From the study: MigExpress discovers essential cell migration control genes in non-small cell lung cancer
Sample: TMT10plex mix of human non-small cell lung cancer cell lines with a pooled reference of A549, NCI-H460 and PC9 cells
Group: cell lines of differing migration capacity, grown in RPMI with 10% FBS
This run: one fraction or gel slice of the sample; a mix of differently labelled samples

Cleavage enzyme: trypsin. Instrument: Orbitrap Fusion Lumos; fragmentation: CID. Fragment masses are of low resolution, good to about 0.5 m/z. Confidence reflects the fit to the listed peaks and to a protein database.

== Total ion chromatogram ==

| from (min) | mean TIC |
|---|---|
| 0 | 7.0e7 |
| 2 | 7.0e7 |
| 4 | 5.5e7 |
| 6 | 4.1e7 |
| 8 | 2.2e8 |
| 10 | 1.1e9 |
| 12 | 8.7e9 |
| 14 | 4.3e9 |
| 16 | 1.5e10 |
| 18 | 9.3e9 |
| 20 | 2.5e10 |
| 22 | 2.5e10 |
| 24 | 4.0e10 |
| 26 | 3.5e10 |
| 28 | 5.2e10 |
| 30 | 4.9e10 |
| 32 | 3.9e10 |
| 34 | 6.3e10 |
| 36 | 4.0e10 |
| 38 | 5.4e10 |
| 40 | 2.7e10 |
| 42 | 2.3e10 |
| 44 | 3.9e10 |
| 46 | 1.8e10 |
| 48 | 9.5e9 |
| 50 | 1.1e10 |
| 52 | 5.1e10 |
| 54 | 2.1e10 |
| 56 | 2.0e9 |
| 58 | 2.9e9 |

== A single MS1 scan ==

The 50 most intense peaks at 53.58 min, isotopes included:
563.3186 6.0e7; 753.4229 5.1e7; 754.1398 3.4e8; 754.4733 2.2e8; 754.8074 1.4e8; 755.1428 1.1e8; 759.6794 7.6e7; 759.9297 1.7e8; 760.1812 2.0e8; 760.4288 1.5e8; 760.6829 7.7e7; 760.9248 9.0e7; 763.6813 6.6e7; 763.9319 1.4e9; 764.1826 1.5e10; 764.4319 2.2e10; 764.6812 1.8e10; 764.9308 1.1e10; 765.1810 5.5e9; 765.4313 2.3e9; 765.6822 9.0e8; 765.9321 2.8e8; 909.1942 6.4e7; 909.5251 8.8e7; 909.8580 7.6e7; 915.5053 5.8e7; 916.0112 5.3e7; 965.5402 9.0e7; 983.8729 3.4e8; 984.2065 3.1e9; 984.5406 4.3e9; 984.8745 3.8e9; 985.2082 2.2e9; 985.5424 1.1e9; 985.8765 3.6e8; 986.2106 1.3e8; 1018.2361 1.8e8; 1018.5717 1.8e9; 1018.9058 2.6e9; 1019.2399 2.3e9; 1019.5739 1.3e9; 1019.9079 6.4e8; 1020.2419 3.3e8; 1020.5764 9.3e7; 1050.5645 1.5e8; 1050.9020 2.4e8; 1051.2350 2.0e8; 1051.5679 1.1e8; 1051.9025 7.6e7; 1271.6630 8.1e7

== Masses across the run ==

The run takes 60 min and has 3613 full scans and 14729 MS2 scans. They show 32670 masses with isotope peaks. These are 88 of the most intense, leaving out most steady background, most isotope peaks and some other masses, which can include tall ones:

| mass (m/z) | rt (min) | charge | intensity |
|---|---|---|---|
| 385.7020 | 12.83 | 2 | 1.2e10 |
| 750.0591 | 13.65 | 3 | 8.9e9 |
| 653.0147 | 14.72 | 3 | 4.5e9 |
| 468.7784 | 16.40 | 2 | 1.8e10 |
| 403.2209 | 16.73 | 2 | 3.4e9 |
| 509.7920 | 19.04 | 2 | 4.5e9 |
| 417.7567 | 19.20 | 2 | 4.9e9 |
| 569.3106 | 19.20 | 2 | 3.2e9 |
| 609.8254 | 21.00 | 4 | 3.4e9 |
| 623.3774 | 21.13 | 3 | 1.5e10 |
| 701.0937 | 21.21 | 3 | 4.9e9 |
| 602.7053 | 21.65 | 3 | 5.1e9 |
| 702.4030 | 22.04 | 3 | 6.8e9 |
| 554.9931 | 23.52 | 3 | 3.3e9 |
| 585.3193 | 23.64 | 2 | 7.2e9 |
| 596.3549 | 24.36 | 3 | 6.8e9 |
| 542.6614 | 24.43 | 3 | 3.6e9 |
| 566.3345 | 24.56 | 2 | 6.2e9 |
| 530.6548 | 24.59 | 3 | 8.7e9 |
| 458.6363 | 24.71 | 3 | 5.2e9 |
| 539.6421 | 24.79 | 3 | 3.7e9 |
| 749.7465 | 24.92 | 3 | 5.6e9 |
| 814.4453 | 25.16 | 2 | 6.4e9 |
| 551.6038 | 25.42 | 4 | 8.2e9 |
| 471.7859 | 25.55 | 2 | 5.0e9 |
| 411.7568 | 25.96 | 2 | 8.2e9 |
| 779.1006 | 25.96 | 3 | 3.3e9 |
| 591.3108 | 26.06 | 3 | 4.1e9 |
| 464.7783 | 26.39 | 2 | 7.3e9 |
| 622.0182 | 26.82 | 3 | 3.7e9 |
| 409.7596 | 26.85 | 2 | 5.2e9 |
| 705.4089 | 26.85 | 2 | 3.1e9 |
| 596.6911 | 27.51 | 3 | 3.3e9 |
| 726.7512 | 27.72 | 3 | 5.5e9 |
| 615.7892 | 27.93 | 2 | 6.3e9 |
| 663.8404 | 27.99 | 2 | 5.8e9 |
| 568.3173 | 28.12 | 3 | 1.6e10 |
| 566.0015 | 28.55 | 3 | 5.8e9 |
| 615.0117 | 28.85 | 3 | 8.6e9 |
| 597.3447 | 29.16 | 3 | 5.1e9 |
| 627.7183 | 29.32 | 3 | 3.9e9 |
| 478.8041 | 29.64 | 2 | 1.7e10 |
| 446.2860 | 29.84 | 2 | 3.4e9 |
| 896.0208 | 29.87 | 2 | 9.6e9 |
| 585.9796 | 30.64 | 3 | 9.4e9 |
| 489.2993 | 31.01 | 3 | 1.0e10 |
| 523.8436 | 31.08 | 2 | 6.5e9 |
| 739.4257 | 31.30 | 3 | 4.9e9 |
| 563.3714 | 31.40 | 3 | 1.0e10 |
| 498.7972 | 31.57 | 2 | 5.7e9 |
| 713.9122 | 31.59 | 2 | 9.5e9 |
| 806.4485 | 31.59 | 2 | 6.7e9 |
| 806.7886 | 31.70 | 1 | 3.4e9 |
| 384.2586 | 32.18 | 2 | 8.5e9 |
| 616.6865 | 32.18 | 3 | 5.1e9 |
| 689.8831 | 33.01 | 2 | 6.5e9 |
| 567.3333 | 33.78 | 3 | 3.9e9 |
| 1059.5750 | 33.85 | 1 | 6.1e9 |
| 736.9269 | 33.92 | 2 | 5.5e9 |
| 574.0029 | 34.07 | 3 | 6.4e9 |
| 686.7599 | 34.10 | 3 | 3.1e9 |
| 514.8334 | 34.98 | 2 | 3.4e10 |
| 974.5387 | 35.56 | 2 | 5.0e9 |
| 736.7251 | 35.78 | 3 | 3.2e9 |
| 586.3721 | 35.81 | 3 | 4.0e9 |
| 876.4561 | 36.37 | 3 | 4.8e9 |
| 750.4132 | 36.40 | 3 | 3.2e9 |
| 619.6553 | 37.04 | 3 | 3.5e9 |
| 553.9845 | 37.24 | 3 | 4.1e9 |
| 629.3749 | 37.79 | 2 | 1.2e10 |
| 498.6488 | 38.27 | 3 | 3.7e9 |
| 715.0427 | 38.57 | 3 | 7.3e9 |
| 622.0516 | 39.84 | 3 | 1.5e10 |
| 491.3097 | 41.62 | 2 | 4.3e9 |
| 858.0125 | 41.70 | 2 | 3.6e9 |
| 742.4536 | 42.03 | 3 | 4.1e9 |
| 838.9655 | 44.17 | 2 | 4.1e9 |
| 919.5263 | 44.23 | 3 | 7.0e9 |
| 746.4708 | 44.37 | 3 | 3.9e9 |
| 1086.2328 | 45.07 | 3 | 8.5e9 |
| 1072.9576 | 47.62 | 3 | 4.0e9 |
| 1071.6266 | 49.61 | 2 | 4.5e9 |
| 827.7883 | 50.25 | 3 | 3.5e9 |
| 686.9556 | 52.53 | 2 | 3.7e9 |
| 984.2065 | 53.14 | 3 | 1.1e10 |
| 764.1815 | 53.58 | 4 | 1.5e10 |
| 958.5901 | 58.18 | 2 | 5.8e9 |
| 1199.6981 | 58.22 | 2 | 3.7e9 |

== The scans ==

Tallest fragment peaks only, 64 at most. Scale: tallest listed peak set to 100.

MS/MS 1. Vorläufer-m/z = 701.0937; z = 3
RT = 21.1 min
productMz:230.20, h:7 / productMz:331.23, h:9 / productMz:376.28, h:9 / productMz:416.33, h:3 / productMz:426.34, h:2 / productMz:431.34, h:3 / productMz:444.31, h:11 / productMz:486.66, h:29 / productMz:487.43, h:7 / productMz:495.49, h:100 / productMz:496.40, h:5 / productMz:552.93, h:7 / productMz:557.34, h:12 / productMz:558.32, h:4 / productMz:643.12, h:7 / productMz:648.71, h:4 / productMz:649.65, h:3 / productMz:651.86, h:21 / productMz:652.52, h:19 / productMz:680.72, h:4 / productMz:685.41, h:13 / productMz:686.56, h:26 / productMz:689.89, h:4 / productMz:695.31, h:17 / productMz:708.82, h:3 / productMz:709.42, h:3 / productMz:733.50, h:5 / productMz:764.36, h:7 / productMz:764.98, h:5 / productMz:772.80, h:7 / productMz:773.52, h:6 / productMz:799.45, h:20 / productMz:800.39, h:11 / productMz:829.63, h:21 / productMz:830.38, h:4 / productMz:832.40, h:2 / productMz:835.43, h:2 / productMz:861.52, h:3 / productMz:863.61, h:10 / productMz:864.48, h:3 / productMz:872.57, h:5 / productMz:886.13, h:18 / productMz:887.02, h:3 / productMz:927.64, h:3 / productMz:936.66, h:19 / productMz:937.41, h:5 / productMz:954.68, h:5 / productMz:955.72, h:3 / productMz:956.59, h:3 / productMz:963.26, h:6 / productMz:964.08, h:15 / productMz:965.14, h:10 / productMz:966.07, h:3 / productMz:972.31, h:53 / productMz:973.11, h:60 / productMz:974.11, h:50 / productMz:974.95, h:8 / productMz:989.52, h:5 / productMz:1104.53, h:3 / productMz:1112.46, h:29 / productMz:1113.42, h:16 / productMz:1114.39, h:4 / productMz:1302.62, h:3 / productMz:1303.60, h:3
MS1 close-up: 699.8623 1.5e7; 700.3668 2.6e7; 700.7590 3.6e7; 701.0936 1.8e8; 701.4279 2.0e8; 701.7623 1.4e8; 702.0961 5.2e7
Match: (tmt)-TIIQNPTDQQK(tmt)K(tmt)
Match probability: 99%
Fragment assignments:
495.49 → y4^2
1112.46 → b8
829.63 → y10^2
651.86 → y7^2
799.45 → b5
886.13 → y11^2
695.31 → precursor-H2O^3
1113.42 → b8 M+1
685.41 → b4
557.34 → b3
444.31 → b2
800.39 → b5 M+1
863.61 → b11^2
331.23 → b1
376.28 → y1
733.50 → y2
989.52 → y4
558.32 → b3 M+1
431.34 → y3^2
708.82 → y8^2
1302.62 → y7
416.33 → a2
1303.60 → y7 M+1
861.52 → y3
1104.53 → y5
426.34 → b2-H2O

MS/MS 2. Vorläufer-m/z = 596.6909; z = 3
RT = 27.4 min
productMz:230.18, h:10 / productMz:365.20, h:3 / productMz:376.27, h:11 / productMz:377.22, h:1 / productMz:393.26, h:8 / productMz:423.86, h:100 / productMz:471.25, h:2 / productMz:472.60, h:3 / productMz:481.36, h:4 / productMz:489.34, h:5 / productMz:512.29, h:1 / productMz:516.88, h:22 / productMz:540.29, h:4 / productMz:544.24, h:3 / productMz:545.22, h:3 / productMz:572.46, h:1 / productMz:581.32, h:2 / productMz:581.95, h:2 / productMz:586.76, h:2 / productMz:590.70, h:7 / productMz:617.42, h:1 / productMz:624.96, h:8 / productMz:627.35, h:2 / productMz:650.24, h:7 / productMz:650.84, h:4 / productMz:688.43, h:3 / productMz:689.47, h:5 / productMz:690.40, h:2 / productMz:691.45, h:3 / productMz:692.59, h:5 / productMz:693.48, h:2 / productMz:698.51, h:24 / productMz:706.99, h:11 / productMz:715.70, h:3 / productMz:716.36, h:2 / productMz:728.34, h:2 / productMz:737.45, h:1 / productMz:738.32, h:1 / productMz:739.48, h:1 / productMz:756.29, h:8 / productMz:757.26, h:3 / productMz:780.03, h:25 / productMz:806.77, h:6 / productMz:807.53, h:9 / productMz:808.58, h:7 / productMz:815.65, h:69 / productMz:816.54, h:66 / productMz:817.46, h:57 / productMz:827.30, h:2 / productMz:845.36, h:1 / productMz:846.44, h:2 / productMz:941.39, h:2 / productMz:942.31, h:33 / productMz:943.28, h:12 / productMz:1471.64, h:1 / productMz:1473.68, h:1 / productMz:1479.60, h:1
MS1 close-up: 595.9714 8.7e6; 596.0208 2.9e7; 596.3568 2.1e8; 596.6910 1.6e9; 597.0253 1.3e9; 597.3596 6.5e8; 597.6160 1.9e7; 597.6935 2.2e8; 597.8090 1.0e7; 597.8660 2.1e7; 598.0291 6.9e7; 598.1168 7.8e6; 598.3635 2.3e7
Match: (tmt)-YFSEADK(tmt)IK(tmt)
Match probability: 99%
Fragment assignments:
423.86 → y3^2
942.31 → b6
698.51 → y8^2
516.88 → y5^2
943.28 → b6 M+1
706.99 → b8^2
376.27 → y1
756.29 → b4
624.96 → y7^2
393.26 → b1
650.24 → b7^2
590.70 → precursor-H2O^3
489.34 → y2
689.47 → y8-H2O^2
540.29 → b2
481.36 → y4^2
365.20 → a1
757.26 → b4 M+1
627.35 → b3
581.32 → y6^2
827.30 → b5
377.22 → y1 M+1

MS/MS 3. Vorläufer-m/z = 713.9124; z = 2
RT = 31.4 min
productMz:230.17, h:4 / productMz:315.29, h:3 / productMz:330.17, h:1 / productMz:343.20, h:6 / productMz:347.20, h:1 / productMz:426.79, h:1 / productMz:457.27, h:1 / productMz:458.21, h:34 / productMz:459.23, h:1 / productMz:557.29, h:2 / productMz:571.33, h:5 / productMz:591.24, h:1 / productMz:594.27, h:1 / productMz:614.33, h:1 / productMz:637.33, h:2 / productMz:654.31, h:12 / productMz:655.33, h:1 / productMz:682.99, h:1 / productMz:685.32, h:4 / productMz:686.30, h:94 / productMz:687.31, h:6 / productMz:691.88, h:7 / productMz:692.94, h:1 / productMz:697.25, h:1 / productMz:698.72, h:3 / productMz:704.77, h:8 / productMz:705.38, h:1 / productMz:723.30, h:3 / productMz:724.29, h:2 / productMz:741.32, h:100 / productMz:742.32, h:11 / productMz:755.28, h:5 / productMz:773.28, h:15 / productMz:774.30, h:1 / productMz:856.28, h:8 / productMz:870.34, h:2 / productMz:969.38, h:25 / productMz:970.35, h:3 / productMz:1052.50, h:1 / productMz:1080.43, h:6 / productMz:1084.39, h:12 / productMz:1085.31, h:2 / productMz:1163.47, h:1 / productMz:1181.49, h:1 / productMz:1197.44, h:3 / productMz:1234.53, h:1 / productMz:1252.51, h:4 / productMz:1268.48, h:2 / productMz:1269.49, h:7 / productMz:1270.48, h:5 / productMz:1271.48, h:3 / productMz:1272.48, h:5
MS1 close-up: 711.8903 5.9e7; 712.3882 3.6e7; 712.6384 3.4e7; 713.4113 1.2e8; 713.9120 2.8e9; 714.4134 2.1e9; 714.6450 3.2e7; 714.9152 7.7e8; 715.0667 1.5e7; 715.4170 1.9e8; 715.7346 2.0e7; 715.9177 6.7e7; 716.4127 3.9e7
Match: (tmt)-LDIDSPPITAR
Match probability: 99%
Fragment assignments:
741.32 → y7
686.30 → b4
458.21 → b2
969.38 → y9
773.28 → b5
1084.39 → y10
654.31 → y6
742.32 → y7 M+1
704.77 → precursor-H2O^2
856.28 → y8
687.31 → b4 M+1
1080.43 → b8
343.20 → b1
571.33 → b3
755.28 → b5-H2O
1252.51 → b10
970.35 → y9 M+1
723.30 → y7-H2O
315.29 → a1
1085.31 → y10 M+1
459.23 → b2 M+1
774.30 → b5 M+1
655.33 → y6 M+1

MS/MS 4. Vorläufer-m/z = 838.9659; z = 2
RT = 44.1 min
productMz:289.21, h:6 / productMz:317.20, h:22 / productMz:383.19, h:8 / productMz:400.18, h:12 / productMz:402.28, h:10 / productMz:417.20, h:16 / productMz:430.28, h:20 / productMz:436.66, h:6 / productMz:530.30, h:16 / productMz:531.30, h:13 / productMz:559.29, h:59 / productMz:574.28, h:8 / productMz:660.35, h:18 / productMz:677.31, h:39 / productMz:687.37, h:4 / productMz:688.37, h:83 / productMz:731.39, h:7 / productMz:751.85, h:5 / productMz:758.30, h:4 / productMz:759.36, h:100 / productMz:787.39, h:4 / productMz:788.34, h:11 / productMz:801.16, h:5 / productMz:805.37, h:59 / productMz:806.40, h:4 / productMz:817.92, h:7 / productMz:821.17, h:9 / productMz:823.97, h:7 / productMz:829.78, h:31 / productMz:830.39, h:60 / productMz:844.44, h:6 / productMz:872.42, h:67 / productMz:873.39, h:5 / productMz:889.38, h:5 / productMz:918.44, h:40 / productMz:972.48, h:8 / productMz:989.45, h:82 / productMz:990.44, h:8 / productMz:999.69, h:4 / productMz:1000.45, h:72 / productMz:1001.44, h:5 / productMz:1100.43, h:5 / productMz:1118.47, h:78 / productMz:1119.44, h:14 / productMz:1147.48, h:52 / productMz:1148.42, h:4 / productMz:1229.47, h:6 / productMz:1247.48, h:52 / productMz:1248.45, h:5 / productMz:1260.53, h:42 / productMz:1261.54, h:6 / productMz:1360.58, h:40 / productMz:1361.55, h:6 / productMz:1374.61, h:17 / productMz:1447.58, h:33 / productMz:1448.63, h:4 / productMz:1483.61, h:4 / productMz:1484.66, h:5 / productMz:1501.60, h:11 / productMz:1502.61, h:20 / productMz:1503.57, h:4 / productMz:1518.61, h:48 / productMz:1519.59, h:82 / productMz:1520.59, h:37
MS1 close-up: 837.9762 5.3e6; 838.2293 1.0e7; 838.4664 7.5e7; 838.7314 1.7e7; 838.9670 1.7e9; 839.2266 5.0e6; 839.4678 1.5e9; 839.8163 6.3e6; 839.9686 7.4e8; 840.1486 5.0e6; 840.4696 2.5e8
Match: (tmt)-SLEEAIQFINQR
Match probability: 99%
Fragment assignments:
759.36 → b5
688.37 → b4
989.45 → y8
1118.47 → y9
1000.45 → b7
872.42 → b6
559.29 → b3
805.37 → y6
1247.48 → y10
1147.48 → b8
1260.53 → b9
1360.58 → y11
918.44 → y7
677.31 → y5
829.78 → precursor-H2O^2
317.20 → b1
430.28 → b2
1502.61 → b11
660.35 → a4 or y5-NH3
1374.61 → b10
417.20 → y3
530.30 → y4
1119.44 → y9 M+1
400.18 → y3-NH3
788.34 → y6-NH3
402.28 → a2
990.44 → y8 M+1
972.48 → y8-NH3 or a7
731.39 → a5
289.21 → a1
844.44 → a6
1361.55 → y11 M+1
1229.47 → y10-H2O
1261.54 → b9 M+1
1001.44 → b7 M+1
1100.43 → y9-H2O
1248.45 → y10 M+1
873.39 → b6 M+1
1484.66 → b11-H2O
1148.42 → b8 M+1
787.39 → y6-H2O
806.40 → y6 M+1
1503.57 → b11 M+1

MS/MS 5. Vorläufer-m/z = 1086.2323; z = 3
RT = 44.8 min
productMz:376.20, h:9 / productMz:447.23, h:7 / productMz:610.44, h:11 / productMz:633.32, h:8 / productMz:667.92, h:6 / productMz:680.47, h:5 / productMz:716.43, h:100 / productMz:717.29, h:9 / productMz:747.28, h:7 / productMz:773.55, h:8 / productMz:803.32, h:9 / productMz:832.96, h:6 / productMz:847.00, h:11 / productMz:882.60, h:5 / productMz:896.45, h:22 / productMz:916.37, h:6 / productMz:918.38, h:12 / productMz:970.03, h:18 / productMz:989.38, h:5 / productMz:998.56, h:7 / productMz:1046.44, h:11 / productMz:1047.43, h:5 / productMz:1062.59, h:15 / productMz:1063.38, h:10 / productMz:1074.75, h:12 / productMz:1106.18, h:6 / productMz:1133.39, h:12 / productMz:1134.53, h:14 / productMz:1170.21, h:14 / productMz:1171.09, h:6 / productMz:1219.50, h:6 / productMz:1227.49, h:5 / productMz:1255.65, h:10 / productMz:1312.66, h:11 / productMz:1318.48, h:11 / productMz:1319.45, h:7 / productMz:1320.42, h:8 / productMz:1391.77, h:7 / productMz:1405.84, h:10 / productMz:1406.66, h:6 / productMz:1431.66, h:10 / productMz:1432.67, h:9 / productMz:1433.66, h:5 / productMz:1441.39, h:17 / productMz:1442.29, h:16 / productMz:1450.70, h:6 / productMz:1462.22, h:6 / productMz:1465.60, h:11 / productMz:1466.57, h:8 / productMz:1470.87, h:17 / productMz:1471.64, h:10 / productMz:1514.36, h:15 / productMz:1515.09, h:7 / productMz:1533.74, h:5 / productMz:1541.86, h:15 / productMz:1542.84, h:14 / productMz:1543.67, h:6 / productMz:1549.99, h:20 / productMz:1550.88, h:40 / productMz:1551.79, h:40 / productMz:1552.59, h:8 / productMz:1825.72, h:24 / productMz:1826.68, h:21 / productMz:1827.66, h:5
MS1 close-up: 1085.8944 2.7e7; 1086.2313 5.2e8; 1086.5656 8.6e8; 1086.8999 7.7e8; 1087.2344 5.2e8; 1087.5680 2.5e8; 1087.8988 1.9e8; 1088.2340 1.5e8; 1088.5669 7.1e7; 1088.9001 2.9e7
Match: (tmt)-SGPFGQIFRPDNFVFGQSGAGNNWAK(tmt)
Match probability: 99%
Fragment assignments:
716.43 → b11^2
1825.72 → y15
896.45 → b14^2
1826.68 → y15 M+1
970.03 → b15^2
1441.39 → b25^2
1470.87 → y25^2
1062.59 → b17^2
1170.21 → b20^2
1134.53 → b19^2
918.38 → y6
1133.39 → y9
1312.66 → b23^2
847.00 → b13^2
1046.44 → y8
610.44 → b9^2
1465.60 → y12
1318.48 → y11
1255.65 → b22^2
1405.84 → b24^2
1431.66 → b11
1432.67 → b11 M+1
376.20 → y1
803.32 → b6
1466.57 → y12 M+1
633.32 → y3
998.56 → b16^2
447.23 → y2
747.28 → y4
1319.45 → y11 M+1
916.37 → b7
1106.18 → b18^2
1219.50 → b9
1047.43 → y8 M+1
989.38 → y7
1227.49 → y20^2

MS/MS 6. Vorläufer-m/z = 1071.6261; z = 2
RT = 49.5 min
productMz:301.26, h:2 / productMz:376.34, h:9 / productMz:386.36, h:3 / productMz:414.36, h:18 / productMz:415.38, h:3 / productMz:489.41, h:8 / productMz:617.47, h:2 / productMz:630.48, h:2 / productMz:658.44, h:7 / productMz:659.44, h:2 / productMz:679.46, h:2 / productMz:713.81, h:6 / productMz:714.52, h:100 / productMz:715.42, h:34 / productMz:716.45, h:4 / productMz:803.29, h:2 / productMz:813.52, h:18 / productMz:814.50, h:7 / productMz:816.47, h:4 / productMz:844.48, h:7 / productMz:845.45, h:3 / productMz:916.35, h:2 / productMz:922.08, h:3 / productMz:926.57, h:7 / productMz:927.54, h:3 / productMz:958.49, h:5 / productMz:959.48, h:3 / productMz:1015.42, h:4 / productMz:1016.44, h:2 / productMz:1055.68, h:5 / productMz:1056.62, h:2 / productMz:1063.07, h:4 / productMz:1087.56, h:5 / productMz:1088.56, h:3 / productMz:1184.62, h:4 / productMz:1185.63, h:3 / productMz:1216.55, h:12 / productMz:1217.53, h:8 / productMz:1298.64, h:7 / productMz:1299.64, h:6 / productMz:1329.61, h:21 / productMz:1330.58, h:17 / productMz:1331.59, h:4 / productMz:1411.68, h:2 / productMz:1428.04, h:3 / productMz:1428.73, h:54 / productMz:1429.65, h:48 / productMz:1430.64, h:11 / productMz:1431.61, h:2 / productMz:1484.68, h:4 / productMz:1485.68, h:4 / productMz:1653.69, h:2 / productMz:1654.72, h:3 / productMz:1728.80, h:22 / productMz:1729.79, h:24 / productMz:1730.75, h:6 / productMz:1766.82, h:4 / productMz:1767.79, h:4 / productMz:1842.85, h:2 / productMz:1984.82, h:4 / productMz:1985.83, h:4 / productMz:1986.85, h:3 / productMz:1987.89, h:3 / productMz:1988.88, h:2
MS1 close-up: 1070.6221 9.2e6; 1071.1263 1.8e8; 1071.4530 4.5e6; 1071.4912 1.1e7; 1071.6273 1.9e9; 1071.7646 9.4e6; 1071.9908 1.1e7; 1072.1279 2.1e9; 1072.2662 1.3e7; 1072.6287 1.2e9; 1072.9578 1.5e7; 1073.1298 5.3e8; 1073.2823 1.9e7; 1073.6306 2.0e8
Match: (tmt)-ALPFWNEEIVPQIK(tmt)
Match probability: 99%
Fragment assignments:
714.52 → y4
1428.73 → b10
1429.65 → b10 M+1
715.42 → y4 M+1
1729.79 → y12 M+1
1728.80 → y12
1329.61 → b9
414.36 → b2
813.52 → y5
1330.58 → b9 M+1
1216.55 → b8
376.34 → y1
1217.53 → b8 M+1
489.41 → y2
1298.64 → y9
926.57 → y6
844.48 → b5
814.50 → y5 M+1
658.44 → b4
1299.64 → y9 M+1
958.49 → b6
1087.56 → b7
1055.68 → y7
1485.68 → y10 M+1
1484.68 → y10
1767.79 → b13 M+1
1766.82 → b13
1184.62 → y8
959.48 → b6 M+1
415.38 → b2 M+1
386.36 → a2
845.45 → b5 M+1
1088.56 → b7 M+1
927.54 → y6 M+1
1185.63 → y8 M+1
1654.72 → b12 M+1
1056.62 → y7 M+1
659.44 → b4 M+1
301.26 → b1
1653.69 → b12
630.48 → a4
617.47 → y3
1411.68 → b10-NH3

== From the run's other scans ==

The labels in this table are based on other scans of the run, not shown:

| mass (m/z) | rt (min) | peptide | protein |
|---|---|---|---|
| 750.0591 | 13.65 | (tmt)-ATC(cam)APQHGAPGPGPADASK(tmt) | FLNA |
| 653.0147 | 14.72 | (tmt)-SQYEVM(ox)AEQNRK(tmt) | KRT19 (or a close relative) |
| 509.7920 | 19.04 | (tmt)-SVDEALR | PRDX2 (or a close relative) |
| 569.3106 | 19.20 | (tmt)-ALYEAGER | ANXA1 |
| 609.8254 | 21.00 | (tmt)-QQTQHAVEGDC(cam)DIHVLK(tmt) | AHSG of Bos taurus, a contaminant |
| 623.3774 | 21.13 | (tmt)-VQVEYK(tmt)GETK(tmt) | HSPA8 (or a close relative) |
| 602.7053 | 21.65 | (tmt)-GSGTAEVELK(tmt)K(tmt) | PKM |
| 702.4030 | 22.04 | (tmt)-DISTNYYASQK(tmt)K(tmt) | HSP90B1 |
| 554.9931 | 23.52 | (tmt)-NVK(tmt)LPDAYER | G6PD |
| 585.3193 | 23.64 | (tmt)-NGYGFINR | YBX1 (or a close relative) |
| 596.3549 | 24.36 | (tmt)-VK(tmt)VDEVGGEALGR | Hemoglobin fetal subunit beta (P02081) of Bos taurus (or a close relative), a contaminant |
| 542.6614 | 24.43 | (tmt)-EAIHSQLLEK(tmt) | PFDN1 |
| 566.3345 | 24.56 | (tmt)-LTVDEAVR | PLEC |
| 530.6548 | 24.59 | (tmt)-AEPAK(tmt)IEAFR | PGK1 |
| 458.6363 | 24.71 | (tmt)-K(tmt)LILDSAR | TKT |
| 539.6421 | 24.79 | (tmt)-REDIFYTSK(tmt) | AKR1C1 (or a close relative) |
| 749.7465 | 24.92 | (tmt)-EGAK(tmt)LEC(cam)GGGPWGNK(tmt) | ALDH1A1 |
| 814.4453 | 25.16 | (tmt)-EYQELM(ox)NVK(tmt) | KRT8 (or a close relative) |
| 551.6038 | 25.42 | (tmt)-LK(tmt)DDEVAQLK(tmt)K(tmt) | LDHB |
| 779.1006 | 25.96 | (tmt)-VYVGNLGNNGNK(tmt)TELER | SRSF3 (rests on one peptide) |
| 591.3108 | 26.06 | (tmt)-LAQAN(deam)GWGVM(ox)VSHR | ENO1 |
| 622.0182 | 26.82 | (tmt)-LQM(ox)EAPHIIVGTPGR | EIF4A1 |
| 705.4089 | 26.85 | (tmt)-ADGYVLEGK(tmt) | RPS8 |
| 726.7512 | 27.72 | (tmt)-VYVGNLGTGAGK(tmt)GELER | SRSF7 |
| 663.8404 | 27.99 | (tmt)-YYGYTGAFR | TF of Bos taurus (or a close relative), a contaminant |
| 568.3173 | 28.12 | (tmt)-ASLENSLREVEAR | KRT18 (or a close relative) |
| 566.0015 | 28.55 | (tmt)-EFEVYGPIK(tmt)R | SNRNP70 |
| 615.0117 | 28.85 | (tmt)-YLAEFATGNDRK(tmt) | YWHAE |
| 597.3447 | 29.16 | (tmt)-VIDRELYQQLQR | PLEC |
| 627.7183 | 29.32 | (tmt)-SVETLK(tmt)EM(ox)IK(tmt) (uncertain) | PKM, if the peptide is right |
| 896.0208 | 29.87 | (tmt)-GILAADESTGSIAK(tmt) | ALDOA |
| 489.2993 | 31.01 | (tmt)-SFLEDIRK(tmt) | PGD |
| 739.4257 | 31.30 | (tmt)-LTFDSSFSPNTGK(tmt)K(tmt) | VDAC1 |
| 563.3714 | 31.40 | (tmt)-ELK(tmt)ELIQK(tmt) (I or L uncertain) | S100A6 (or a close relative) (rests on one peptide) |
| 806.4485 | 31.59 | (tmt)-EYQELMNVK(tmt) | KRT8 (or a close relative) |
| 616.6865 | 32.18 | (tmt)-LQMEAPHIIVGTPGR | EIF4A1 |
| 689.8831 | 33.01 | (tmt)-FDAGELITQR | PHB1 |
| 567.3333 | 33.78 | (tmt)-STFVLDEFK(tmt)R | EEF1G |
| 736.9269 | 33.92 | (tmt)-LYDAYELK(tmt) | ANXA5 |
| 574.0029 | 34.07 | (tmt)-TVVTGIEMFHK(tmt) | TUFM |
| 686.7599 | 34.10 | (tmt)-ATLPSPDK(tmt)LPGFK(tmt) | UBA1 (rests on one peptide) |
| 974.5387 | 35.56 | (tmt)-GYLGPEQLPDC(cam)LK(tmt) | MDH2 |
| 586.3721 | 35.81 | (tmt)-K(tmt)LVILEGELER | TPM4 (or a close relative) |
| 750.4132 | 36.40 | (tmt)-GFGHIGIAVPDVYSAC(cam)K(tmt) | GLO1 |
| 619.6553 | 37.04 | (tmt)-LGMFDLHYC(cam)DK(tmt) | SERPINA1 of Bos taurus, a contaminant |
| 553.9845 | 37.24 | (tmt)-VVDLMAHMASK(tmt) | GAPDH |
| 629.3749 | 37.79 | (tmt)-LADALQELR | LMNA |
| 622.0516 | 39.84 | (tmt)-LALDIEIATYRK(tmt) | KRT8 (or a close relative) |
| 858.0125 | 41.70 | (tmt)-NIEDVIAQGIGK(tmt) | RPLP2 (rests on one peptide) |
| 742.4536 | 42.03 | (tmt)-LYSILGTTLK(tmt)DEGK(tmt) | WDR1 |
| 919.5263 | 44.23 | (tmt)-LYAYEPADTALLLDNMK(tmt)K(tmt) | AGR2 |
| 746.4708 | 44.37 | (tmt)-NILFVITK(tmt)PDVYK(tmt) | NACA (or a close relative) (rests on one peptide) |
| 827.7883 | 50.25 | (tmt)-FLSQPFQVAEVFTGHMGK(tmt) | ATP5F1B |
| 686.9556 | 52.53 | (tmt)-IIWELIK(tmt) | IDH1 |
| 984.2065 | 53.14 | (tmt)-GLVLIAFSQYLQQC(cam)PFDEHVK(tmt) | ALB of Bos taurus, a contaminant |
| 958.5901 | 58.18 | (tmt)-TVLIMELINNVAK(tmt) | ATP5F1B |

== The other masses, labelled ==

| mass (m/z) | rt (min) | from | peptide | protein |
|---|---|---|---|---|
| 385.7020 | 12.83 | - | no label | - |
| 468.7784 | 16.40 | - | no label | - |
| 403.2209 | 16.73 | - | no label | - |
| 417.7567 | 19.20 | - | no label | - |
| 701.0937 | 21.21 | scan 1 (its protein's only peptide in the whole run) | (tmt)-TIIQNPTDQQK(tmt)K(tmt) | PA2G4 (rests on one peptide) |
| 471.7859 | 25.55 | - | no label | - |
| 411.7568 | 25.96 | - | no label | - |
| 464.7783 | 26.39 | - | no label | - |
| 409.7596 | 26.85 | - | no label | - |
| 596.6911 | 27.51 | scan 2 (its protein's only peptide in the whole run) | (tmt)-YFSEADK(tmt)IK(tmt) | IMPDH2 (rests on one peptide) |
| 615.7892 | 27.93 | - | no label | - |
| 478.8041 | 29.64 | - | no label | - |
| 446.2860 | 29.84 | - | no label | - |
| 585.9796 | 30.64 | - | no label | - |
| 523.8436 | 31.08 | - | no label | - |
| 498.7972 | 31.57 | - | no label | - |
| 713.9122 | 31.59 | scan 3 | (tmt)-LDIDSPPITAR | PKM |
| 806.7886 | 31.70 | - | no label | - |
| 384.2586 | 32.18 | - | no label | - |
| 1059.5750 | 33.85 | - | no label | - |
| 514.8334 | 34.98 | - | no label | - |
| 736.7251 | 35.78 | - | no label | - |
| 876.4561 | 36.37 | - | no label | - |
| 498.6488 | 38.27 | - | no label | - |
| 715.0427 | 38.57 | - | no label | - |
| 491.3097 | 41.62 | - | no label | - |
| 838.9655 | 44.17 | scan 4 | (tmt)-SLEEAIQFINQR | ALDH3A1 |
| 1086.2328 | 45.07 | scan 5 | (tmt)-SGPFGQIFRPDNFVFGQSGAGNNWAK(tmt) | TUBB4B (or a close relative) |
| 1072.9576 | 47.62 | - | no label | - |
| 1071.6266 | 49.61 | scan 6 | (tmt)-ALPFWNEEIVPQIK(tmt) | PGAM1 (or a close relative) |
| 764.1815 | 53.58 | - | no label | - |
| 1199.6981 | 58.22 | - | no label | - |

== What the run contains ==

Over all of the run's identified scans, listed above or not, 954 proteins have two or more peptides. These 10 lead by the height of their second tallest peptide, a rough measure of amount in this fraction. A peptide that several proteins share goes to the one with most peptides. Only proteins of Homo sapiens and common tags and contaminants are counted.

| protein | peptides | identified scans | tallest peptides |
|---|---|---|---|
| Actin, cytoplasmic 2 (ACTG1, P63261) (or a close relative) | 19 | 60 | 3.0e10 7.3e9 2.4e9 |
| Keratin, type II cytoskeletal 8 (KRT8, P05787) | 17 | 29 | 1.5e10 6.7e9 8.4e8 |
| Albumin (ALB, P02769, Bos taurus), a common contaminant | 18 | 43 | 1.1e10 5.3e9 1.0e9 |
| Plectin (PLEC, Q15149) | 35 | 48 | 6.2e9 5.1e9 2.2e9 |
| Pyruvate kinase PKM (PKM, P14618) | 11 | 21 | 9.5e9 5.1e9 3.9e9 |
| Transketolase (TKT, P29401) | 11 | 16 | 5.2e9 4.4e9 2.8e8 |
| Glyceraldehyde-3-phosphate dehydrogenase (GAPDH, P04406) | 9 | 47 | 6.2e9 4.1e9 1.7e8 |
| Malate dehydrogenase, mitochondrial (MDH2, P40926) | 4 | 7 | 5.0e9 3.8e9 3.9e8 |
| ATP synthase F(1) complex subunit beta, mitochondrial (ATP5F1B, P06576) | 5 | 20 | 5.8e9 3.5e9 1.9e8 |
| Aldehyde dehydrogenase 1A1 (ALDH1A1, P00352) | 11 | 23 | 5.6e9 3.0e9 9.9e8 |

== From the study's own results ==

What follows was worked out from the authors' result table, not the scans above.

## Protein abundance in a panel of human non-small cell lung cancer cell lines (rows 1–293 of 7929)

Whole-cell lysates from a large panel of human non-small cell lung cancer (NSCLC) cell lines, mostly lung adenocarcinoma, were profiled by quantitative proteomics. All lines were grown in RPMI medium with fetal bovine serum. The lines differ widely in migration speed, from fast to slow. Here the lines are pooled to show what NSCLC cells contain overall.

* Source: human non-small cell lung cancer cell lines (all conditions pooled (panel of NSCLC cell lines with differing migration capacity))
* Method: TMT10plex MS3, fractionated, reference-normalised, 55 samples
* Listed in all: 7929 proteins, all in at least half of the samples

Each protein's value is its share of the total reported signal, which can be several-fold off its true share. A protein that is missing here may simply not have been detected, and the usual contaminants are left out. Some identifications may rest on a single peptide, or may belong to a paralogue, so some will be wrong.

Actin, cytoplasmic 2 (ACTG1) [P63261]: 20000 ppm; Glyceraldehyde-3-phosphate dehydrogenase (GAPDH) [P04406]: 12000 ppm; Neuroblast differentiation-associated protein AHNAK (AHNAK) [Q09666]: 11000 ppm; Alpha-enolase (ENO1) [P06733]: 8400 ppm; Plectin (PLEC) [Q15149]: 7700 ppm; Pyruvate kinase PKM (PKM) [P14618]: 7100 ppm; Keratin, type II cytoskeletal 8 (KRT8) [P05787]: 7100 ppm; Heat shock cognate 71 kDa protein (HSPA8) [P11142]: 6900 ppm; Putative annexin A2-like protein (ANXA2P2) [A6NMY6]: 6800 ppm; Phosphoglycerate kinase 1 (PGK1) [P00558]: 6300 ppm; Vimentin (VIM) [P08670]: 6100 ppm; Myosin-9 (MYH9) [P35579]: 6100 ppm.
Histone H2B type 1-B (H2BC3) [P33778]: 5800 ppm; Peroxiredoxin-1 (PRDX1) [Q06830]: 5600 ppm; Tubulin beta-2B chain (TUBB2B) [Q9BVA1]: 5600 ppm; Tubulin alpha-3E chain (TUBA3E) [Q6PEY2]: 5600 ppm; Fructose-bisphosphate aldolase A (ALDOA) [P04075]: 5600 ppm; 60 kDa heat shock protein, mitochondrial (HSPD1) [P10809]: 5500 ppm; Elongation factor 2 (EEF2) [P13639]: 5400 ppm; Keratin, type I cytoskeletal 18 (KRT18) [P05783]: 5000 ppm; Endoplasmin (HSP90B1) [P14625]: 5000 ppm; Keratin, type II cytoskeletal 7 (KRT7) [P08729]: 4900 ppm; Prelamin-A/C (LMNA) [P02545]: 4600 ppm; Malate dehydrogenase, mitochondrial (MDH2) [P40926]: 4400 ppm.
Filamin-A (FLNA) [P21333]: 4400 ppm; Putative elongation factor 1-alpha-like 3 (EEF1A1P5) [Q5VTE0]: 4400 ppm; Heat shock protein HSP 90-beta (HSP90AB1) [P08238]: 4300 ppm; Profilin-1 (PFN1) [P07737]: 4300 ppm; Transketolase (TKT) [P29401]: 4200 ppm; Filamin-B (FLNB) [O75369]: 4100 ppm; Triosephosphate isomerase (TPI1) [P60174]: 3900 ppm; ATP synthase F(1) complex subunit beta, mitochondrial (ATP5F1B) [P06576]: 3800 ppm; L-lactate dehydrogenase B chain (LDHB) [P07195]: 3400 ppm; Cofilin-1 (CFL1) [P23528]: 3400 ppm; Stress-70 protein, mitochondrial (HSPA9) [P38646]: 3400 ppm; Heterogeneous nuclear ribonucleoprotein M (HNRNPM) [P52272]: 3400 ppm.
Endoplasmic reticulum chaperone BiP (HSPA5) [P11021]: 3300 ppm; Heat shock protein HSP 90-alpha (HSP90AA1) [P07900]: 3300 ppm; Peptidyl-prolyl cis-trans isomerase A (PPIA) [P62937]: 3000 ppm; Fatty acid synthase (FASN) [P49327]: 2900 ppm; Transgelin-2 (TAGLN2) [P37802]: 2900 ppm; Heat shock 70 kDa protein 1B (HSPA1B) [P0DMV9]: 2800 ppm; Protein disulfide-isomerase A4 (PDIA4) [P13667]: 2700 ppm; Keratin, type I cytoskeletal 19 (KRT19) [P08727]: 2700 ppm; T-complex protein 1 subunit epsilon (CCT5) [P48643]: 2600 ppm; Alpha-actinin-4 (ACTN4) [O43707]: 2600 ppm; ATP synthase F(1) complex subunit alpha, mitochondrial (ATP5F1A) [P25705]: 2500 ppm; Protein disulfide-isomerase A3 (PDIA3) [P30101]: 2500 ppm.
Heterogeneous nuclear ribonucleoproteins A2/B1 (HNRNPA2B1) [P22626]: 2500 ppm; Talin-1 (TLN1) [Q9Y490]: 2500 ppm; Heterogeneous nuclear ribonucleoproteins C1/C2 (HNRNPC) [P07910]: 2500 ppm; Nucleolin (NCL) [P19338]: 2400 ppm; Peptidyl-prolyl cis-trans isomerase B (PPIB) [P23284]: 2400 ppm; Nucleophosmin (NPM1) [P06748]: 2400 ppm; Heterogeneous nuclear ribonucleoprotein U (HNRNPU) [Q00839]: 2300 ppm; Heterogeneous nuclear ribonucleoprotein R (HNRNPR) [O43390]: 2300 ppm; Cytoplasmic dynein 1 heavy chain 1 (DYNC1H1) [Q14204]: 2300 ppm; Protein disulfide-isomerase (P4HB) [P07237]: 2200 ppm; Annexin A1 (ANXA1) [P04083]: 2200 ppm; Transaldolase (TALDO1) [P37837]: 2200 ppm.
14-3-3 protein gamma (YWHAG) [P61981]: 2100 ppm; T-complex protein 1 subunit alpha (TCP1) [P17987]: 2100 ppm; Vinculin (VCL) [P18206]: 2000 ppm; Ubiquitin carboxyl-terminal hydrolase isozyme L1 (UCHL1) [P09936]: 2000 ppm; 10 kDa heat shock protein, mitochondrial (HSPE1) [P61604]: 2000 ppm; Nucleoside diphosphate kinase A (NME1) [P15531]: 2000 ppm; Heterogeneous nuclear ribonucleoprotein D0 (HNRNPD) [Q14103]: 2000 ppm; Glucose-6-phosphate isomerase (GPI) [P06744]: 1900 ppm; Stress-induced-phosphoprotein 1 (STIP1) [P31948]: 1900 ppm; Moesin (MSN) [P26038]: 1900 ppm; Annexin A5 (ANXA5) [P08758]: 1900 ppm; Eukaryotic initiation factor 4A-I (EIF4A1) [P60842]: 1900 ppm.
T-complex protein 1 subunit delta (CCT4) [P50991]: 1900 ppm; T-complex protein 1 subunit eta (CCT7) [Q99832]: 1800 ppm; ATP-citrate synthase (ACLY) [P53396]: 1800 ppm; T-complex protein 1 subunit theta (CCT8) [P50990]: 1800 ppm; T-complex protein 1 subunit beta (CCT2) [P78371]: 1800 ppm; Clathrin heavy chain 1 (CLTC) [Q00610]: 1800 ppm; Adenosylhomocysteinase (AHCY) [P23526]: 1800 ppm; C-1-tetrahydrofolate synthase, cytoplasmic (MTHFD1) [P11586]: 1800 ppm; Ras GTPase-activating-like protein IQGAP1 (IQGAP1) [P46940]: 1800 ppm; Elongation factor 1-gamma (EEF1G) [P26641]: 1700 ppm; Protein S100-A11 (S100A11) [P31949]: 1700 ppm; Heat shock protein beta-1 (HSPB1) [P04792]: 1700 ppm.
Spectrin beta chain, non-erythrocytic 1 (SPTBN1) [Q01082]: 1700 ppm; Small ribosomal subunit protein uS3 (RPS3) [P23396]: 1700 ppm; Prosaposin (PSAP) [P07602]: 1700 ppm; T-complex protein 1 subunit gamma (CCT3) [P49368]: 1700 ppm; ATP-dependent 6-phosphofructokinase, platelet type (PFKP) [Q01813]: 1700 ppm; Threonine--tRNA ligase 1, cytoplasmic (TARS1) [P26639]: 1600 ppm; Small ribosomal subunit protein uS5 (RPS2) [P15880]: 1600 ppm; X-ray repair cross-complementing protein 5 (XRCC5) [P13010]: 1600 ppm; Calreticulin (CALR) [P27797]: 1600 ppm; Prohibitin-2 (PHB2) [Q99623]: 1600 ppm; T-complex protein 1 subunit zeta (CCT6A) [P40227]: 1600 ppm; Adenylyl cyclase-associated protein 1 (CAP1) [Q01518]: 1500 ppm.
Tubulin beta-4B chain (TUBB4B) [P68371]: 1500 ppm; Heat shock 70 kDa protein 4 (HSPA4) [P34932]: 1500 ppm; X-ray repair cross-complementing protein 6 (XRCC6) [P12956]: 1500 ppm; 14-3-3 protein zeta/delta (YWHAZ) [P63104]: 1500 ppm; Rab GDP dissociation inhibitor beta (GDI2) [P50395]: 1500 ppm; Lactoylglutathione lyase (GLO1) [Q04760]: 1500 ppm; Heterogeneous nuclear ribonucleoprotein L (HNRNPL) [P14866]: 1500 ppm; Glutathione S-transferase P (GSTP1) [P09211]: 1500 ppm; Ezrin (EZR) [P15311]: 1500 ppm; L-lactate dehydrogenase A chain (LDHA) [P00338]: 1500 ppm; Glucose-6-phosphate 1-dehydrogenase (G6PD) [P11413]: 1400 ppm; Vigilin (HDLBP) [Q00341]: 1400 ppm.
Bifunctional purine biosynthesis protein ATIC (ATIC) [P31939]: 1400 ppm; Histone H4 (H4C1) [P62805]: 1400 ppm; DNA-dependent protein kinase catalytic subunit (PRKDC) [P78527]: 1400 ppm; Calponin-2 (CNN2) [Q99439]: 1400 ppm; Poly(rC)-binding protein 1 (PCBP1) [Q15365]: 1400 ppm; Leucine-rich PPR motif-containing protein, mitochondrial (LRPPRC) [P42704]: 1400 ppm; Nicotinamide phosphoribosyltransferase (NAMPT) [P43490]: 1300 ppm; Spectrin alpha chain, non-erythrocytic 1 (SPTAN1) [Q13813]: 1300 ppm; Histone H3.1 (H3C1) [P68431]: 1300 ppm; RuvB-like 2 (RUVBL2) [Q9Y230]: 1300 ppm; 14-3-3 protein epsilon (YWHAE) [P62258]: 1300 ppm; Thioredoxin reductase 1, cytoplasmic (TXNRD1) [Q16881]: 1300 ppm.
Importin subunit beta-1 (KPNB1) [Q14974]: 1300 ppm; WD repeat-containing protein 1 (WDR1) [O75083]: 1300 ppm; Small ribosomal subunit protein eS1 (RPS3A) [P61247]: 1300 ppm; Protein S100-A6 (S100A6) [P06703]: 1300 ppm; Isocitrate dehydrogenase [NADP] cytoplasmic (IDH1) [O75874]: 1300 ppm; Non-POU domain-containing octamer-binding protein (NONO) [Q15233]: 1300 ppm; Proliferating cell nuclear antigen (PCNA) [P12004]: 1300 ppm; Cathepsin D (CTSD) [P07339]: 1300 ppm; Transcription intermediary factor 1-beta (TRIM28) [Q13263]: 1300 ppm; Staphylococcal nuclease domain-containing protein 1 (SND1) [Q7KZF4]: 1200 ppm; Proliferation-associated protein 2G4 (PA2G4) [Q9UQ80]: 1200 ppm; Bifunctional phosphoribosylaminoimidazole carboxylase/phosphoribosylaminoimidazole succinocarboxamide synthetase (PAICS) [P22234]: 1200 ppm.
Src substrate cortactin (CTTN) [Q14247]: 1200 ppm; Ubiquitin-like modifier-activating enzyme 1 (UBA1) [P22314]: 1200 ppm; Lamin-B1 (LMNB1) [P20700]: 1200 ppm; Plastin-3 (PLS3) [P13797]: 1100 ppm; Serine/threonine-protein phosphatase 2A 65 kDa regulatory subunit A alpha isoform (PPP2R1A) [P30153]: 1100 ppm; Transitional endoplasmic reticulum ATPase (VCP) [P55072]: 1100 ppm; Puromycin-sensitive aminopeptidase (NPEPPS) [P55786]: 1100 ppm; Bifunctional glutamate/proline--tRNA ligase (EPRS1) [P07814]: 1100 ppm; Elongation factor Tu, mitochondrial (TUFM) [P49411]: 1100 ppm; ADP-ribosylation factor 1 (ARF1) [P84077]: 1100 ppm; Prohibitin 1 (PHB1) [P35232]: 1100 ppm; RNA-binding motif protein, X chromosome (RBMX) [P38159]: 1100 ppm.
Major vault protein (MVP) [Q14764]: 1100 ppm; Peptidyl-prolyl cis-trans isomerase FKBP4 (FKBP4) [Q02790]: 1100 ppm; Peroxiredoxin-5, mitochondrial (PRDX5) [P30044]: 1100 ppm; Probable ATP-dependent RNA helicase DDX5 (DDX5) [P17844]: 1100 ppm; Glycine--tRNA ligase (GARS1) [P41250]: 1100 ppm; 6-phosphogluconate dehydrogenase, decarboxylating (PGD) [P52209]: 1100 ppm; Alanine--tRNA ligase, cytoplasmic (AARS1) [P49588]: 1100 ppm; LIM and SH3 domain protein 1 (LASP1) [Q14847]: 1100 ppm; Far upstream element-binding protein 2 (KHSRP) [Q92945]: 1100 ppm; Septin-9 (SEPTIN9) [Q9UHD8]: 1100 ppm; Large ribosomal subunit protein uL4 (RPL4) [P36578]: 1100 ppm; Large ribosomal subunit protein uL1 (RPL10A) [P62906]: 1100 ppm.
Serpin H1 (SERPINH1) [P50454]: 1000 ppm; Non-selective voltage-gated ion channel VDAC1 (VDAC1) [P21796]: 1000 ppm; AP-2 complex subunit beta (AP2B1) [P63010]: 1000 ppm; Protein-glutamine gamma-glutamyltransferase 2 (TGM2) [P21980]: 1000 ppm; Microtubule-associated protein 4 (MAP4) [P27816]: 1000 ppm; Peroxiredoxin-2 (PRDX2) [P32119]: 1000 ppm; Elongation factor 1-delta (EEF1D) [P29692]: 1000 ppm; Desmoplakin (DSP) [P15924]: 1000 ppm; Eukaryotic translation initiation factor 3 subunit A (EIF3A) [Q14152]: 1000 ppm; Small ribosomal subunit protein uS17 (RPS11) [P62280]: 1000 ppm; Galectin-1 (LGALS1) [P09382]: 1000 ppm; Small ribosomal subunit protein RACK1 (RACK1) [P63244]: 1000 ppm.
Splicing factor, proline- and glutamine-rich (SFPQ) [P23246]: 1000 ppm; Polyadenylate-binding protein 1 (PABPC1) [P11940]: 1000 ppm; Serine/arginine-rich splicing factor 1 (SRSF1) [Q07955]: 990 ppm; Parkinson disease protein 7 (PARK7) [Q99497]: 990 ppm; Eukaryotic translation initiation factor 5A-2 (EIF5A2) [Q9GZV4]: 980 ppm; UDP-glucose 6-dehydrogenase (UGDH) [O60701]: 980 ppm; Aldo-keto reductase family 1 member C3 (AKR1C3) [P42330]: 980 ppm; Sterol carrier protein 2 (SCP2) [P22307]: 970 ppm; Peroxiredoxin-6 (PRDX6) [P30041]: 970 ppm; Small ribosomal subunit protein eS12 (RPS12) [P25398]: 970 ppm; Histone H2A type 1-B/E (H2AC4) [P04908]: 960 ppm; Serine hydroxymethyltransferase, mitochondrial (SHMT2) [P34897]: 960 ppm.
Proteasome subunit alpha type-6 (PSMA6) [P60900]: 960 ppm; Far upstream element-binding protein 1 (FUBP1) [Q96AE4]: 950 ppm; Splicing factor 3B subunit 3 (SF3B3) [Q15393]: 950 ppm; Aspartate--tRNA ligase, cytoplasmic (DARS1) [P14868]: 950 ppm; Myosin light polypeptide 6 (MYL6) [P60660]: 950 ppm; Very long-chain specific acyl-CoA dehydrogenase, mitochondrial (ACADVL) [P49748]: 930 ppm; Programmed cell death 6-interacting protein (PDCD6IP) [Q8WUM4]: 930 ppm; Small ribosomal subunit protein uS10 (RPS20) [P60866]: 920 ppm; Putative protein FAM10A5 (ST13P5) [Q8NFI4]: 920 ppm; Trifunctional enzyme subunit alpha, mitochondrial (HADHA) [P40939]: 920 ppm; Small ribosomal subunit protein uS2 (RPSA) [P08865]: 910 ppm; Electron transfer flavoprotein subunit beta (ETFB) [P38117]: 910 ppm.
Annexin A6 (ANXA6) [P08133]: 910 ppm; ADP/ATP translocase 2 (SLC25A5) [P05141]: 910 ppm; Chloride intracellular channel protein 1 (CLIC1) [O00299]: 910 ppm; Large ribosomal subunit protein uL6 (RPL9) [P32969]: 900 ppm; Phosphoserine aminotransferase (PSAT1) [Q9Y617]: 890 ppm; Electron transfer flavoprotein subunit alpha, mitochondrial (ETFA) [P13804]: 890 ppm; Glucosidase 2 subunit beta (PRKCSH) [P14314]: 890 ppm; Thioredoxin domain-containing protein 17 (TXNDC17) [Q9BRA2]: 890 ppm; DNA damage-binding protein 1 (DDB1) [Q16531]: 890 ppm; Large ribosomal subunit protein P2 (RPLP2) [P05387]: 880 ppm; Serine/threonine-protein kinase PAK 2 (PAK2) [Q13177]: 870 ppm; RuvB-like 1 (RUVBL1) [Q9Y265]: 870 ppm.
Nucleoprotein TPR (TPR) [P12270]: 860 ppm; Nuclear mitotic apparatus protein 1 (NUMA1) [Q14980]: 860 ppm; ATP synthase peripheral stalk subunit OSCP, mitochondrial (ATP5PO) [P48047]: 860 ppm; Interleukin enhancer-binding factor 3 (ILF3) [Q12906]: 860 ppm; Eukaryotic translation initiation factor 4 gamma 1 (EIF4G1) [Q04637]: 850 ppm; Coatomer subunit alpha (COPA) [P53621]: 850 ppm; 2,4-dienoyl-CoA reductase [(3E)-enoyl-CoA-producing], mitochondrial (DECR1) [Q16698]: 840 ppm; ATP-dependent RNA helicase A (DHX9) [Q08211]: 840 ppm; RNA-binding protein FUS (FUS) [P35637]: 830 ppm; Proteasome subunit alpha type-3 (PSMA3) [P25788]: 830 ppm; Putative ribosomal protein uL10-like (RPLP0P6) [Q8NHW5]: 830 ppm; Acidic leucine-rich nuclear phosphoprotein 32 family member B (ANP32B) [Q92688]: 830 ppm.
Hexokinase-1 (HK1) [P19367]: 820 ppm; Trifunctional enzyme subunit beta, mitochondrial (HADHB) [P55084]: 820 ppm; GTP-binding nuclear protein Ran (RAN) [P62826]: 820 ppm; Alpha-aminoadipic semialdehyde dehydrogenase (ALDH7A1) [P49419]: 810 ppm; Probable ATP-dependent RNA helicase DDX17 (DDX17) [Q92841]: 810 ppm; RNA-binding protein Raly (RALY) [Q9UKM9]: 810 ppm; F-actin-capping protein subunit beta (CAPZB) [P47756]: 800 ppm; Proteasome activator complex subunit 1 (PSME1) [Q06323]: 800 ppm; Heterogeneous nuclear ribonucleoprotein K (HNRNPK) [P61978]: 800 ppm; Actin-related protein 2/3 complex subunit 2 (ARPC2) [O15144]: 800 ppm; Inorganic pyrophosphatase (PPA1) [Q15181]: 800 ppm; Hypoxia up-regulated protein 1 (HYOU1) [Q9Y4L1]: 800 ppm.
Aldo-keto reductase family 1 member B1 (AKR1B1) [P15121]: 790 ppm; Heat shock protein 105 kDa (HSPH1) [Q92598]: 790 ppm; Small ribosomal subunit protein eS19 (RPS19) [P39019]: 790 ppm; ATP-dependent RNA helicase DDX3X (DDX3X) [O00571]: 790 ppm; Citrate synthase, mitochondrial (CS) [O75390]: 790 ppm; Macrophage migration inhibitory factor (MIF) [P14174]: 780 ppm; Microtubule-associated protein 1B (MAP1B) [P46821]: 780 ppm; Protein disulfide-isomerase A6 (PDIA6) [Q15084]: 770 ppm; Septin-2 (SEPTIN2) [Q15019]: 770 ppm; Eukaryotic translation initiation factor 2 subunit 1 (EIF2S1) [P05198]: 770 ppm; Tyrosine--tRNA ligase, cytoplasmic (YARS1) [P54577]: 770 ppm; Non-selective voltage-gated ion channel VDAC2 (VDAC2) [P45880]: 770 ppm.
Dihydrolipoyl dehydrogenase, mitochondrial (DLD) [P09622]: 760 ppm; Insulin-like growth factor 2 mRNA-binding protein 3 (IGF2BP3) [O00425]: 760 ppm; 26S proteasome regulatory subunit 6B (PSMC4) [P43686]: 760 ppm; 26S proteasome regulatory subunit 6A (PSMC3) [P17980]: 760 ppm; ATP-dependent RNA helicase DDX1 (DDX1) [Q92499]: 750 ppm; Cytochrome b-c1 complex subunit 1, mitochondrial (UQCRC1) [P31930]: 750 ppm; Poly [ADP-ribose] polymerase 1 (PARP1) [P09874]: 750 ppm; Heterogeneous nuclear ribonucleoprotein D-like (HNRNPDL) [O14979]: 750 ppm; Leukotriene A-4 hydrolase (LTA4H) [P09960]: 750 ppm; Aldo-keto reductase family 1 member B10 (AKR1B10) [O60218]: 740 ppm; Structural maintenance of chromosomes protein 1A (SMC1A) [Q14683]: 740 ppm; Valine--tRNA ligase (VARS1) [P26640]: 740 ppm.
Arginine--tRNA ligase, cytoplasmic (RARS1) [P54136]: 740 ppm; Protein AHNAK2 (AHNAK2) [Q8IVF2]: 730 ppm; UTP--glucose-1-phosphate uridylyltransferase (UGP2) [Q16851]: 730 ppm; Large ribosomal subunit protein uL14 (RPL23) [P62829]: 730 ppm; Eukaryotic peptide chain release factor GTP-binding subunit ERF3A (GSPT1) [P15170]: 730 ppm; Delta(3,5)-Delta(2,4)-dienoyl-CoA isomerase, mitochondrial (ECH1) [Q13011]: 730 ppm; 26S proteasome non-ATPase regulatory subunit 1 (PSMD1) [Q99460]: 720 ppm; Tubulin alpha-1B chain (TUBA1B) [P68363]: 710 ppm; Probable ATP-dependent RNA helicase DDX46 (DDX46) [Q7L014]: 710 ppm; Cullin-associated NEDD8-dissociated protein 1 (CAND1) [Q86VP6]: 710 ppm; NAD(P)H dehydrogenase [quinone] 1 (NQO1) [P15559]: 700 ppm; Coatomer subunit delta (ARCN1) [P48444]: 700 ppm.
Phosphatidylethanolamine-binding protein 1 (PEBP1) [P30086]: 690 ppm; Exportin-1 (XPO1) [O14980]: 690 ppm; Exportin-2 (CSE1L) [P55060]: 690 ppm; Enoyl-CoA hydratase, mitochondrial (ECHS1) [P30084]: 690 ppm; Cytosol aminopeptidase (LAP3) [P28838]: 690 ppm; Fatty acid-binding protein 5 (FABP5) [Q01469]: 690 ppm; Spliceosome RNA helicase DDX39B (DDX39B) [Q13838]: 680 ppm; Thioredoxin (TXN) [P10599]: 680 ppm; Ribosome-binding protein 1 (RRBP1) [Q9P2E9]: 680 ppm; Thioredoxin-dependent peroxide reductase, mitochondrial (PRDX3) [P30048]: 680 ppm; DNA replication licensing factor MCM3 (MCM3) [P25205]: 680 ppm; Obg-like ATPase 1 (OLA1) [Q9NTK5]: 680 ppm.
Alcohol dehydrogenase class-3 (ADH5) [P11766]: 670 ppm; Stalled ribosome sensor GCN1 (GCN1) [Q92616]: 670 ppm; Isoleucine--tRNA ligase, cytoplasmic (IARS1) [P41252]: 670 ppm; Heterogeneous nuclear ribonucleoprotein H (HNRNPH1) [P31943]: 670 ppm; Pyruvate dehydrogenase E1 component subunit beta, mitochondrial (PDHB) [P11177]: 670 ppm; Reticulocalbin-1 (RCN1) [Q15293]: 670 ppm; Ubiquitin carboxyl-terminal hydrolase 5 (USP5) [P45974]: 670 ppm; Eukaryotic translation initiation factor 3 subunit B (EIF3B) [P55884]: 670 ppm; Coatomer subunit beta' (COPB2) [P35606]: 670 ppm; Inosine-5'-monophosphate dehydrogenase 2 (IMPDH2) [P12268]: 660 ppm; Glutamate dehydrogenase 2, mitochondrial (GLUD2) [P49448]: 660 ppm; E3 SUMO-protein ligase RanBP2 (RANBP2) [P49792]: 660 ppm.
AP-2 complex subunit alpha-1 (AP2A1) [O95782]: 660 ppm; Coronin-1C (CORO1C) [Q9ULV4]: 650 ppm; Kinesin-1 heavy chain (KIF5B) [P33176]: 650 ppm; Cold shock domain-containing protein E1 (CSDE1) [O75534]: 650 ppm; Tubulin-specific chaperone A (TBCA) [O75347]: 650 ppm.

Cytoplasmic actin, glycolytic enzymes such as GAPDH, enolase, pyruvate kinase and PGK1, and the large cytoskeletal linkers AHNAK and plectin lead the list. The simple-epithelium keratins 8, 18, 7 and 19 rank high alongside vimentin, which fits a panel that mixes epithelial and more mesenchymal lines. Because the values are pooled across many lines, a protein that is abundant in only a subset can still rank high.